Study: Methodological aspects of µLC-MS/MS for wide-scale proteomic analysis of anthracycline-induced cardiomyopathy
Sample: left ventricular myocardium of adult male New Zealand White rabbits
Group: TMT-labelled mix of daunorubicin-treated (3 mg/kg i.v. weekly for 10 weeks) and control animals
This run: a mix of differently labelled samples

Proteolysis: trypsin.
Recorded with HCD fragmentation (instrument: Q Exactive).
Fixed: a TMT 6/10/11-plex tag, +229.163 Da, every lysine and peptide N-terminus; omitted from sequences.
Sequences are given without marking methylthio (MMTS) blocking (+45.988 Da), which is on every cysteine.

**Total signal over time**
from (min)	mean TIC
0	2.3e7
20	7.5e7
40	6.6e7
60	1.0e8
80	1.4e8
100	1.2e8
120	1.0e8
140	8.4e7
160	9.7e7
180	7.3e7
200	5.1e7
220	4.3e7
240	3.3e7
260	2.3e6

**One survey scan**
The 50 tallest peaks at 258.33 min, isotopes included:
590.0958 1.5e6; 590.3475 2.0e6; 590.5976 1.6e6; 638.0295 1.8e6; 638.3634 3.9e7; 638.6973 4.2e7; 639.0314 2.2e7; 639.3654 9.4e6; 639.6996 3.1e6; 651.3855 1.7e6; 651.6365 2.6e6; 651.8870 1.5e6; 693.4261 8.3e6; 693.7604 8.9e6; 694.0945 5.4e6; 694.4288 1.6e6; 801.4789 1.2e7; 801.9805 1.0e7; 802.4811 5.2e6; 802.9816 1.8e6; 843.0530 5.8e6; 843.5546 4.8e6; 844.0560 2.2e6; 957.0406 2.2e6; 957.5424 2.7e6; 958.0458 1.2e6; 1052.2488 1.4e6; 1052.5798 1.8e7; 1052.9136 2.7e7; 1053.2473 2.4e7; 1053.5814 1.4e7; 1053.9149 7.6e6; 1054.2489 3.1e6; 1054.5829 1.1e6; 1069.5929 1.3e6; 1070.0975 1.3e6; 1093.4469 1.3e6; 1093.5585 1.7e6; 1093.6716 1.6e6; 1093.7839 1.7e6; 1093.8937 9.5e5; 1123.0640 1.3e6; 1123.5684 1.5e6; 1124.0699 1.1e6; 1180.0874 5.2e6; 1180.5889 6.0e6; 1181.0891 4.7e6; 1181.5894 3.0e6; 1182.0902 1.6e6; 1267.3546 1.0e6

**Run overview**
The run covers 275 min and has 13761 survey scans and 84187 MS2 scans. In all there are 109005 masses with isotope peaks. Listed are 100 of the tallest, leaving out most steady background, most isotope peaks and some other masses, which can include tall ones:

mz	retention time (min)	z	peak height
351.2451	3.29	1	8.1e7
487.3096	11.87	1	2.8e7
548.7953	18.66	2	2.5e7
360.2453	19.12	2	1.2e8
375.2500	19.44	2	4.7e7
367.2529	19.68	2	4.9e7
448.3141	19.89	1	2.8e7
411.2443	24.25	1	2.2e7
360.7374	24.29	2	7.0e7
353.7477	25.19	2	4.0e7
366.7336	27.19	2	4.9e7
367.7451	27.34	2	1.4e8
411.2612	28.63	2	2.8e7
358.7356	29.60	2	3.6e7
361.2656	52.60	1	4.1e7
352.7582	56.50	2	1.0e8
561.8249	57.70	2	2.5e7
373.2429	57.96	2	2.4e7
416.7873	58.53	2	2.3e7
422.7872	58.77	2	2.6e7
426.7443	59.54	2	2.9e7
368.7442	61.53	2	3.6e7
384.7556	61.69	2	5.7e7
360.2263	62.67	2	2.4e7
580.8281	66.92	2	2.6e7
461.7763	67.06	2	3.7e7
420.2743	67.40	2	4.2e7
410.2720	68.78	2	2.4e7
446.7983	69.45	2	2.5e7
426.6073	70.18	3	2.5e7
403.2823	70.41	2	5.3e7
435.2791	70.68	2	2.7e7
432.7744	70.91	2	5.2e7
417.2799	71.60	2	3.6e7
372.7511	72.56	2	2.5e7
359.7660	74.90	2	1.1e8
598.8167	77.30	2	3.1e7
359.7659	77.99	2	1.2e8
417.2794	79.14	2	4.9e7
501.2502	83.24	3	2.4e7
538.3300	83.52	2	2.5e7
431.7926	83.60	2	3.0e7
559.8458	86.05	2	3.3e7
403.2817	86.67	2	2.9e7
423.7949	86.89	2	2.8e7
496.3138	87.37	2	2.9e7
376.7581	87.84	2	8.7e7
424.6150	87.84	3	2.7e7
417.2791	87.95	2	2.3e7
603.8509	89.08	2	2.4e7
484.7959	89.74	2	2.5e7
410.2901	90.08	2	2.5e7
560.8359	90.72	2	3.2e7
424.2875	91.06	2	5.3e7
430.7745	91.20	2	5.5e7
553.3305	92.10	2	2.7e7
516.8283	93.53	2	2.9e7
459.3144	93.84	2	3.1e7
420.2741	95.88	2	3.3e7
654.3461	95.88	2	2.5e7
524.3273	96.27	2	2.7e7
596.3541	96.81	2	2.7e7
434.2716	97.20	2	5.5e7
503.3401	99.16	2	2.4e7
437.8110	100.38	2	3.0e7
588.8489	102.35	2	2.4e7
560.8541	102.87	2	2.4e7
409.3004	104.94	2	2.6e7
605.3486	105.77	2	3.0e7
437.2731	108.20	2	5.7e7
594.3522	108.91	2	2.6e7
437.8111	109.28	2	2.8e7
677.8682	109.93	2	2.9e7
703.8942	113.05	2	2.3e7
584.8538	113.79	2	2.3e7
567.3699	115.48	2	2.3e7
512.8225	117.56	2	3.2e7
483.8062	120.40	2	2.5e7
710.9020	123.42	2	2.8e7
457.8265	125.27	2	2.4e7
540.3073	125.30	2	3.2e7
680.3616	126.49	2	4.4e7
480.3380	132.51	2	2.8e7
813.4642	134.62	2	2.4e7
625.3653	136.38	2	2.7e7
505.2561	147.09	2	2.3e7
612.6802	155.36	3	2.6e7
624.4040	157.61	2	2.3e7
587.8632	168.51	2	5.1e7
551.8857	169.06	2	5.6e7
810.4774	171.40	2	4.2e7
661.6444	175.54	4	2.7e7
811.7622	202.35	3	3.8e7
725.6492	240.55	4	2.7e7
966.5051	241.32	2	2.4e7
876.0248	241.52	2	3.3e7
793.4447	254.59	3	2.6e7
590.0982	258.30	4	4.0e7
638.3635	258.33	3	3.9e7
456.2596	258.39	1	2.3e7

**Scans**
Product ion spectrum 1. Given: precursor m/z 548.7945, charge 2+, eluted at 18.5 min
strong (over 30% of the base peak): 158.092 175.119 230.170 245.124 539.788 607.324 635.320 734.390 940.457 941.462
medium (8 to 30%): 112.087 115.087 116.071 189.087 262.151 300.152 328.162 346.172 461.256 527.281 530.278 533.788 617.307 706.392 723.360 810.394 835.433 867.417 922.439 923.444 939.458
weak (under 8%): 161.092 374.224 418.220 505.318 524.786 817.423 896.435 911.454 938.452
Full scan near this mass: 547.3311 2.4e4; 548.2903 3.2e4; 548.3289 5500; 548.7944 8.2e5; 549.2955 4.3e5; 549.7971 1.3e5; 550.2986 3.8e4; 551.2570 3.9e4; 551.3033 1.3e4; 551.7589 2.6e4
Peptide call: GSSSSVTSR - 99%
From: Desmin (DES, G1SEF9)
Annotated peaks: 112.087 -> R-NH3 immonium; 158.092 -> y1-NH3; 161.092 -> int TS-CO; 175.119 -> y1; 189.087 -> int TS; 230.170 -> cleaved tag; 245.124 -> y2-NH3; 262.151 -> y2; 346.172 -> y3-NH3; 374.224 -> b2; 461.256 -> b3; 530.278 -> b4-H2O; 539.788 -> parent-H2O^2+; 607.324 -> a5; 617.307 -> b5-H2O; 635.320 -> b5; 706.392 -> a6; 723.360 -> y7; 734.390 -> b6; 810.394 -> y8; 817.423 -> b7-H2O; 835.433 -> b7

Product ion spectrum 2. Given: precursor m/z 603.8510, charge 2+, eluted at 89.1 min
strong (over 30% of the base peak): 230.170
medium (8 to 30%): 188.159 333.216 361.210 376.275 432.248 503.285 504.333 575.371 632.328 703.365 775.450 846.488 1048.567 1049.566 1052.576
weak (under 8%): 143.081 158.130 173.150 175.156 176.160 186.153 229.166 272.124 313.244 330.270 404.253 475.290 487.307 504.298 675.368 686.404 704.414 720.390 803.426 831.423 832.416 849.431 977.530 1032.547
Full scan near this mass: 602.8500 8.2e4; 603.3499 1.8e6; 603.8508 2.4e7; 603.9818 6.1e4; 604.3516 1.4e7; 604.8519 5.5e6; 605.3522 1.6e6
Peptide call: MAAEAQK - 99%
From: Myosin-7 (MYH7, G1TW48)
Annotated peaks: 143.081 -> int AA; 230.170 -> cleaved tag; 272.124 -> int AAE; 333.216 -> a1; 361.210 -> b1; 376.275 -> y1; 404.253 -> a2; 432.248 -> b2; 475.290 -> a3; 487.307 -> y2-NH3; 503.285 -> b3; 504.333 -> y2; 575.371 -> y3; 632.328 -> b4; 675.368 -> a5; 686.404 -> y4-H2O; 703.365 -> b5; 704.414 -> y4; 775.450 -> y5; 803.426 -> a6; 831.423 -> b6; 846.488 -> y6

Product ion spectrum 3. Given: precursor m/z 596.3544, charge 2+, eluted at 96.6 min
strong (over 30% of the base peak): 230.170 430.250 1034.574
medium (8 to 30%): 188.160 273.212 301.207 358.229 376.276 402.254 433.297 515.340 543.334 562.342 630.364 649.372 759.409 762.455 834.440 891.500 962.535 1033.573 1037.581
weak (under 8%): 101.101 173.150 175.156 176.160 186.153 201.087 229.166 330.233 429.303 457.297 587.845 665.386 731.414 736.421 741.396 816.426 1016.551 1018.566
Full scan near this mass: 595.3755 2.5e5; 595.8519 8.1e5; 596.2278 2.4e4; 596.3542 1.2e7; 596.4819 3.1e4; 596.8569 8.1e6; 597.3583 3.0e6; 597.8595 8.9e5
Peptide call: AELSEGK - 99%
From: Tropomyosin alpha-1 chain (TPM1, P58772)
Annotated peaks: 230.170 -> cleaved tag; 273.212 -> a1; 301.207 -> b1; 376.276 -> y1; 402.254 -> a2; 430.250 -> b2; 433.297 -> y2; 515.340 -> a3; 543.334 -> b3; 562.342 -> y3; 587.845 -> parent-NH3^2+; 630.364 -> b4; 649.372 -> y4; 731.414 -> a5; 741.396 -> b5-H2O; 759.409 -> b5; 762.455 -> y5; 816.426 -> b6; 891.500 -> y6

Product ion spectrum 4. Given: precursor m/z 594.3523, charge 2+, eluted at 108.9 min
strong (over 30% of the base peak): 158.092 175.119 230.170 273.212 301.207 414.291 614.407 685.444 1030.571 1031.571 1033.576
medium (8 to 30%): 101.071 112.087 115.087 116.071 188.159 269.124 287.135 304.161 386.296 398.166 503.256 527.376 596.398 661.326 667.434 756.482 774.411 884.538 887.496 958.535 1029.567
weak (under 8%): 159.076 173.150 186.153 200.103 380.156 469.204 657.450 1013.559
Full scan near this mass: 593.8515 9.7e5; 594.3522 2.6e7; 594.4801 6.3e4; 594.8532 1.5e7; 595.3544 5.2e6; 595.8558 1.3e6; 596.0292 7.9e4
Peptide call: ALISAAQER - 99%
From: a variant or close relative of Albumin (ALB, P49065)
Annotated peaks: 101.071 -> Q immonium; 112.087 -> R-NH3 immonium; 158.092 -> y1-NH3; 159.076 -> int SA; 175.119 -> y1; 200.103 -> int AQ; 230.170 -> cleaved tag; 273.212 -> a1; 287.135 -> y2-NH3; 301.207 -> b1; 304.161 -> y2; 386.296 -> a2; 414.291 -> b2; 503.256 -> y4; 527.376 -> b3; 596.398 -> b4-H2O; 614.407 -> b4; 657.450 -> a5; 661.326 -> y6; 667.434 -> b5-H2O; 685.444 -> b5; 756.482 -> b6; 774.411 -> y7; 884.538 -> b7; 887.496 -> y8

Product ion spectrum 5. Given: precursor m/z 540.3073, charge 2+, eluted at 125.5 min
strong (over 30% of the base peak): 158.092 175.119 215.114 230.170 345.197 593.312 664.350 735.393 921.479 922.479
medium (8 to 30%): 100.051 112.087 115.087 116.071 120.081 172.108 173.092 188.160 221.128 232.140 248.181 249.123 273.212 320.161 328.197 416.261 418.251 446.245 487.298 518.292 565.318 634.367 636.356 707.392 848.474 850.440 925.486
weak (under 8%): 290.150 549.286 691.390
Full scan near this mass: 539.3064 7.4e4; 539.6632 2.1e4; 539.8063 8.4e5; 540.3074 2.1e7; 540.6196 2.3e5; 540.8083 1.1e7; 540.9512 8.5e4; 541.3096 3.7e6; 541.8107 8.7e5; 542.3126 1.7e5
Peptide call: DTFAALGR - 99%
From: Myosin regulatory light chain 2, ventricular/cardiac muscle isoform (MYL2, Q7M2V4)
Annotated peaks: 112.087 -> R-NH3 immonium; 120.081 -> F immonium; 158.092 -> y1-NH3; 175.119 -> y1; 215.114 -> y2-NH3; 221.128 -> int TF-CO; 230.170 -> cleaved tag; 232.140 -> y2; 249.123 -> int TF; 290.150 -> int FAA; 320.161 -> int TFA; 328.197 -> y3-NH3; 345.197 -> b1; 416.261 -> y4; 418.251 -> a2; 446.245 -> b2; 487.298 -> y5; 565.318 -> a3; 593.312 -> b3; 634.367 -> y6; 636.356 -> a4; 664.350 -> b4; 707.392 -> a5; 735.393 -> b5; 848.474 -> b6

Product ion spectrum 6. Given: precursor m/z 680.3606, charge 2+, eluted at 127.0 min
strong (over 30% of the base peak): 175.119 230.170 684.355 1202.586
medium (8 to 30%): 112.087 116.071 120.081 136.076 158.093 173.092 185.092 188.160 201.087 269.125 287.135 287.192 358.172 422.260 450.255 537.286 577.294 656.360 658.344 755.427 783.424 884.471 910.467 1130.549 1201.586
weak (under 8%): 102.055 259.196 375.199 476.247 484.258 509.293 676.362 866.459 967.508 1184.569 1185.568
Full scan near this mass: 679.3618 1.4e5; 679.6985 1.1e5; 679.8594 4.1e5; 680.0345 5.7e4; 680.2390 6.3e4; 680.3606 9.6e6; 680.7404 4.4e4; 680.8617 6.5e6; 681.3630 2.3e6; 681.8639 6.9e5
Peptide call: GYSFVTTAER - 99%
From: Actin, alpha skeletal muscle (ACTA1, P68135) (or a close relative)
Annotated peaks: 102.055 -> E immonium; 112.087 -> R-NH3 immonium; 120.081 -> F immonium; 136.076 -> Y immonium; 158.093 -> y1-NH3; 173.092 -> int TA; 175.119 -> y1; 201.087 -> int AE; 230.170 -> cleaved tag; 259.196 -> a1; 287.135 -> y2-NH3; 287.192 -> b1; 358.172 -> y3-NH3; 375.199 -> y3; 422.260 -> a2; 450.255 -> b2; 476.247 -> y4; 509.293 -> a3; 537.286 -> b3; 577.294 -> y5; 656.360 -> a4; 676.362 -> y6; 684.355 -> b4; 755.427 -> a5; 783.424 -> b5; 866.459 -> b6-H2O; 884.471 -> b6; 910.467 -> y8; 967.508 -> b7-H2O

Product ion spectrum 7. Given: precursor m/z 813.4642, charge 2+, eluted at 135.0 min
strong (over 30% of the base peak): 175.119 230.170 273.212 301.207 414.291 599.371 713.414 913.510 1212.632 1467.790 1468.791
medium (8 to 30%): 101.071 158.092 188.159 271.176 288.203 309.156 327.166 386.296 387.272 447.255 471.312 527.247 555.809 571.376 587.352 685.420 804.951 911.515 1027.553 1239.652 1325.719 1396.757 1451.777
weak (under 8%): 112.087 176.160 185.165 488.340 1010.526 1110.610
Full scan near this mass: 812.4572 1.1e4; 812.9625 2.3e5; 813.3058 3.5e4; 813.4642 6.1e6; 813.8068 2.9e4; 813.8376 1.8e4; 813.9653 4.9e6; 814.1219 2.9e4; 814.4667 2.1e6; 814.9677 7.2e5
Peptide call: ALGQNPTQAEVLR - 99%
From: Myosin light chain 3 (MYL3, G1T375)
Annotated peaks: 101.071 -> Q immonium; 112.087 -> R-NH3 immonium; 158.092 -> y1-NH3; 175.119 -> y1; 230.170 -> cleaved tag; 271.176 -> y2-NH3; 273.212 -> a1; 288.203 -> y2; 301.207 -> b1; 309.156 -> int PTQ-H2O; 327.166 -> int PTQ; 386.296 -> a2; 387.272 -> y3; 414.291 -> b2; 471.312 -> b3; 527.247 -> int PTQAE; 571.376 -> a4; 587.352 -> y5; 599.371 -> b4; 685.420 -> a5; 713.414 -> b5; 804.951 -> parent-NH3^2+; 911.515 -> b7; 913.510 -> y8; 1010.526 -> y9-NH3; 1027.553 -> y9; 1110.610 -> b9; 1212.632 -> y11; 1239.652 -> b10; 1325.719 -> y12

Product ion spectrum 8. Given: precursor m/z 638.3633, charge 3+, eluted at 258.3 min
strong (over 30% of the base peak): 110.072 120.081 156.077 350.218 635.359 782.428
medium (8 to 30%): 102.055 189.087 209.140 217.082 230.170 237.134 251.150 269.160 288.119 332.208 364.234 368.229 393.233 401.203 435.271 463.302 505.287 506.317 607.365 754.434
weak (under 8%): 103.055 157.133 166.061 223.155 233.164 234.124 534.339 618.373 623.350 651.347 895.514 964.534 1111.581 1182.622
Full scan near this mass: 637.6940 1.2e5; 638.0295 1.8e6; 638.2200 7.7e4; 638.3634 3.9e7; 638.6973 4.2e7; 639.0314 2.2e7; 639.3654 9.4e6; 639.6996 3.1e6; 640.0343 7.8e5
Peptide call: YLEFISEAIIHVLH - 99%
From: Myoglobin (MB, P02170)
Annotated peaks: 102.055 -> E immonium; 110.072 -> H immonium; 120.081 -> F immonium; 156.077 -> y1; 189.087 -> int SE-CO; 209.140 -> int HV-CO; 217.082 -> int SE; 230.170 -> cleaved tag; 237.134 -> int HV; 251.150 -> y2-H2O; 269.160 -> y2; 288.119 -> int SEA; 350.218 -> y3-H2O; 364.234 -> int IIH; 368.229 -> y3; 393.233 -> b1; 401.203 -> int ISEA; 435.271 -> int AIIH; 463.302 -> int IIHV; 505.287 -> y4; 506.317 -> b2; 607.365 -> a3; 618.373 -> y5; 635.359 -> b3; 754.434 -> a4; 782.428 -> b4; 895.514 -> b5; 964.534 -> b6-H2O; 1111.581 -> b7; 1182.622 -> b8

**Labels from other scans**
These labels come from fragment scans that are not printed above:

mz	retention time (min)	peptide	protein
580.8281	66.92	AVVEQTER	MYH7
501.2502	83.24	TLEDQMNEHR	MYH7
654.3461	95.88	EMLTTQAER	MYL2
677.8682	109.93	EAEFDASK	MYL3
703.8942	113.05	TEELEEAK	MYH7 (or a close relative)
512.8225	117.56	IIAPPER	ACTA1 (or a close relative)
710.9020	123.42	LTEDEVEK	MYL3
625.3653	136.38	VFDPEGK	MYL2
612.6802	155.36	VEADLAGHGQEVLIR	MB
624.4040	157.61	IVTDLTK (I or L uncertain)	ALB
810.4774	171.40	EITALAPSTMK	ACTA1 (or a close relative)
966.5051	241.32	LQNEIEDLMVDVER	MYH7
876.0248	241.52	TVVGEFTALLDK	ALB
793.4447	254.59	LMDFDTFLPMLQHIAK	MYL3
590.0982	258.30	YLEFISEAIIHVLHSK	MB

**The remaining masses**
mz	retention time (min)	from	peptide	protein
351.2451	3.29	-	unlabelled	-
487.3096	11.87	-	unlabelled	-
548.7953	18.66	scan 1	GSSSSVTSR	DES
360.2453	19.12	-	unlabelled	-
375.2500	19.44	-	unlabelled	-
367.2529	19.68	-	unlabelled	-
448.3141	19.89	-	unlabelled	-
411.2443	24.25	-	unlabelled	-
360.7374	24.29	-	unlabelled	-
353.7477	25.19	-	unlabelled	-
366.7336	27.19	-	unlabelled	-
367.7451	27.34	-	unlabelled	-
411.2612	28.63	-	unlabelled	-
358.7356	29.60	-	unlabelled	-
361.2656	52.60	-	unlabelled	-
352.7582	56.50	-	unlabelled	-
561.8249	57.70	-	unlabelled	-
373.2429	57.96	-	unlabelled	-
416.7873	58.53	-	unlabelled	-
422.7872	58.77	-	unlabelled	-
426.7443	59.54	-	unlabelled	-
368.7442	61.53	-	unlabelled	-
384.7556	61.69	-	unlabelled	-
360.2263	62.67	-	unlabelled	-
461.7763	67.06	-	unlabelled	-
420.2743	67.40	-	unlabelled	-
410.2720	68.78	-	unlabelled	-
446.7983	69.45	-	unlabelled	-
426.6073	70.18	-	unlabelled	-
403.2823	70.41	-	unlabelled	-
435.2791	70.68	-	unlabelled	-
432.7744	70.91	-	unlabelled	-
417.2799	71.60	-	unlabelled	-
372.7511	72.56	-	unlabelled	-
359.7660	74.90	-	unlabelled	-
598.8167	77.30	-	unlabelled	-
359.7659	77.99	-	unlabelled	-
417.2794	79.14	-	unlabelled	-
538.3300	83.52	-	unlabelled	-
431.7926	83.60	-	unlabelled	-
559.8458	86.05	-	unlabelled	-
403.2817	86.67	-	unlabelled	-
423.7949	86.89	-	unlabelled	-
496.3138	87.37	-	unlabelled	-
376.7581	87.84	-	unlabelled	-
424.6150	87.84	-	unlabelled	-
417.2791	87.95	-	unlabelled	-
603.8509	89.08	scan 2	MAAEAQK	MYH7
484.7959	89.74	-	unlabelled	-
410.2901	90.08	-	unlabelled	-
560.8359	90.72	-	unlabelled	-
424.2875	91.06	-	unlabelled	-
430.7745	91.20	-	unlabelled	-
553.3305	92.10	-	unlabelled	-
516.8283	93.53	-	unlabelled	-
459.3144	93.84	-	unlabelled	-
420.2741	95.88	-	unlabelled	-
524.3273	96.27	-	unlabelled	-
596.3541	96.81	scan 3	AELSEGK	TPM1
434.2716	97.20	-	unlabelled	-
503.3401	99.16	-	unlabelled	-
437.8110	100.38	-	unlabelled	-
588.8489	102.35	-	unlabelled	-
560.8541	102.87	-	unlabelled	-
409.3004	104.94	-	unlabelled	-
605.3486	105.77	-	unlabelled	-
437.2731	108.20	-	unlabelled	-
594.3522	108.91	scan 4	ALISAAQER	a variant or close relative of ALB
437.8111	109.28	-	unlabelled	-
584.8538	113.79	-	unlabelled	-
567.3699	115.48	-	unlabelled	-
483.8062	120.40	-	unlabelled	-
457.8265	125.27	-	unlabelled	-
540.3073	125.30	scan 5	DTFAALGR	MYL2
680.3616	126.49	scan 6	GYSFVTTAER	ACTA1 (or a close relative)
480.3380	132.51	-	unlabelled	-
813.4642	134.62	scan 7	ALGQNPTQAEVLR	MYL3
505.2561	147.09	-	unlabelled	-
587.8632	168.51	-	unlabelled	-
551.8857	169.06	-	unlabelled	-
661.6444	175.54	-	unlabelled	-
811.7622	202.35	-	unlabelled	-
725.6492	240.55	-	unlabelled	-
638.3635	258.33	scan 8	YLEFISEAIIHVLH	MB
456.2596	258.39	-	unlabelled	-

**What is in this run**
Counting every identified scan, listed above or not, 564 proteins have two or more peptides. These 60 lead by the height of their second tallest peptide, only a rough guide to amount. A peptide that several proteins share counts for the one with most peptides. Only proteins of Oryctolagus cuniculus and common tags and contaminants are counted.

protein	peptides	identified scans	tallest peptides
Actin, alpha skeletal muscle (ACTA1, P68135)	28	262	5.3e7 4.7e7 4.4e7
Myoglobin (MB, P02170)	17	146	4.0e7 3.9e7 2.6e7
Myosin light chain 3 (MYL3, G1T375)	15	146	2.9e7 2.8e7 2.6e7
Myosin regulatory light chain 2, ventricular/cardiac muscle isoform (MYL2, Q7M2V4)	18	173	3.2e7 2.7e7 2.5e7
Albumin (ALB, P49065)	60	476	3.3e7 2.6e7 2.3e7
Myosin-7 (MYH7, G1TW48)	158	1246	2.6e7 2.4e7 2.4e7
Tropomyosin alpha-1 chain (TPM1, P58772)	26	166	2.7e7 2.2e7 2.1e7
Hemoglobin subunit beta-1/2 (HBB1, P02057)	16	125	1.5e7 1.4e7 1.3e7
Hemoglobin subunit alpha-1/2 (P01948)	13	98	1.8e7 1.4e7 1.3e7
Creatine kinase M-type (CKM, P00563)	24	220	1.3e7 1.2e7 1.2e7
ADP/ATP translocase 1 (SLC25A4, O46373)	24	121	1.3e7 1.1e7 9.0e6
Desmin (DES, G1SEF9)	38	215	2.5e7 9.9e6 9.5e6
ATP synthase subunit alpha (ATP5F1A, G1SKT4)	39	222	1.0e7 9.2e6 9.1e6
F-actin cross-linking protein (ACTN2, G1TEM1)	57	269	1.2e7 8.6e6 5.3e6
Troponin T, cardiac muscle (TNNT2, P09741)	16	77	1.1e7 8.5e6 7.9e6
Troponin I, cardiac muscle (TNNI3, P02646)	8	46	9.1e6 8.4e6 6.3e6
ATP synthase subunit beta (ATP5F1B, G1SQA8)	37	209	9.7e6 7.5e6 7.0e6
Isocitrate dehydrogenase [NADP] (IDH2, A0A5F9DQ55)	27	172	7.7e6 7.2e6 6.4e6
Malate dehydrogenase (MDH2, U3KMH9)	20	127	7.7e6 7.2e6 6.8e6
Glyceraldehyde-3-phosphate dehydrogenase (GAPDH, P46406)	25	156	1.1e7 7.0e6 6.7e6
Malate dehydrogenase (MDH1, G1SQG5)	15	75	6.0e6 5.9e6 4.8e6
Protease 1 (P15636, Achromobacter lyticus), a common contaminant	7	24	7.5e6 5.7e6 1.6e6
Fructose-bisphosphate aldolase A (ALDOA, P00883)	25	141	6.9e6 5.6e6 4.9e6
Alpha-crystallin B chain (CRYAB, P41316)	16	96	6.3e6 5.4e6 4.4e6
Histone H2B (G1TLP0)	8	38	5.9e6 5.4e6 3.7e6
Cysteine and glycine rich protein 3 (CSRP3, A0A5F9CT29)	9	47	5.7e6 5.1e6 4.6e6
Trypsin (P00761, Sus scrofa), a common contaminant	4	36	2.0e7 4.9e6 4.1e6
L-lactate dehydrogenase (LDHB, A0A5F9DPL1)	17	89	7.0e6 4.8e6 4.6e6
ATPase inhibitor, mitochondrial (G1TES2)	5	23	5.0e6 4.8e6 2.3e6
Cytochrome c oxidase subunit (UPK1A, G1SXI9)	7	40	5.6e6 4.4e6 3.6e6
Histone H2A (H2AX, A0A5F9D8N0)	6	24	4.7e6 4.4e6 4.2e6
Beta-enolase (ENO3, P25704)	23	111	4.4e6 4.3e6 4.1e6
Fatty acid binding protein 3 (FABP3, G1T7R1)	10	45	4.3e6 4.2e6 4.1e6
Cytochrome c oxidase subunit 2 (MT-CO2, P98049)	9	39	4.6e6 4.1e6 2.8e6
Cytochrome c oxidase subunit 4 isoform 1, mitochondrial (COX4I1, Q9TTT8)	11	62	4.7e6 3.8e6 3.6e6
Troponin C, slow skeletal and cardiac muscles (TNNC1, P02591)	7	33	7.6e6 3.7e6 3.6e6
Cytochrome c oxidase subunit 6C (LOC100352363, G1TPV7)	3	16	4.7e6 3.7e6 1.5e6
Creatine kinase S-type, mitochondrial (CKMT2, O77814)	18	119	3.6e6 3.5e6 3.5e6
Cytochrome c (CYCS, P00008)	6	41	5.3e6 3.5e6 3.2e6
Cytochrome c oxidase subunit NDUFA4 (NDUFA4, U3KNE2)	5	32	3.5e6 3.5e6 3.0e6
Aconitate hydratase, mitochondrial (ACO2, G1TUX2)	34	164	3.9e6 3.4e6 2.6e6
Cytochrome c oxidase subunit 5B, mitochondrial (COX5B, G1TCZ0)	7	32	3.6e6 3.2e6 3.1e6
Ig gamma chain C region (P01870)	10	46	3.5e6 3.1e6 2.9e6
Cytochrome c oxidase subunit 5A, mitochondrial (COX5A, G1TZN7)	9	41	5.0e6 3.0e6 2.9e6
Heat shock protein beta-1 (HSPB1, G1T3V2)	13	52	4.1e6 2.9e6 2.4e6
Triosephosphate isomerase (TPI1, P00939)	16	67	3.2e6 2.8e6 2.5e6
ATP synthase peripheral stalk subunit d (ATP5PD, G1T9N2)	9	37	3.4e6 2.8e6 2.8e6
Citrate synthase (CS, A0A5F9DU85)	21	90	3.0e6 2.7e6 2.6e6
Aspartate aminotransferase, mitochondrial (GOT2, P12345)	28	97	3.1e6 2.6e6 2.6e6
Cytochrome b-c1 complex subunit 1, mitochondrial (UQCRC1, G1SGP1)	22	86	2.6e6 2.5e6 2.2e6
Cytochrome b-c1 complex subunit 2, mitochondrial (LOC100347143, G1SKN0)	18	75	2.7e6 2.5e6 2.2e6
ATP synthase subunit b (ATP5PB, G1STU7)	11	45	2.6e6 2.5e6 1.4e6
Vimentin (VIM, G1SWS9)	28	114	3.1e6 2.4e6 2.2e6
Solute carrier family 25 member 3 (SLC25A3, A0A5F9D9Z9)	10	39	3.4e6 2.4e6 2.2e6
ATP synthase peripheral stalk subunit OSCP, mitochondrial (ATP5PO, A0A5F9C153)	9	45	2.5e6 2.3e6 2.0e6
Acetyl-CoA acetyltransferase, mitochondrial (ACAT1, G1SIJ2)	18	76	2.5e6 2.2e6 2.0e6
Cytochrome b-c1 complex subunit 7 (LOC100337966, A0A5F9DPU5)	7	34	2.3e6 2.2e6 2.0e6
ATP synthase peripheral stalk subunit F6, mitochondrial (ATP5PF, A0A5F9DRC7)	3	17	3.2e6 2.2e6 5.9e5
Thymosin beta-4 (TMSB4, P34032)	4	15	3.2e6 2.2e6 7.8e5
CXADR-like membrane protein (HSPA8, A0A5F9C6Y7)	30	127	2.2e6 2.1e6 2.0e6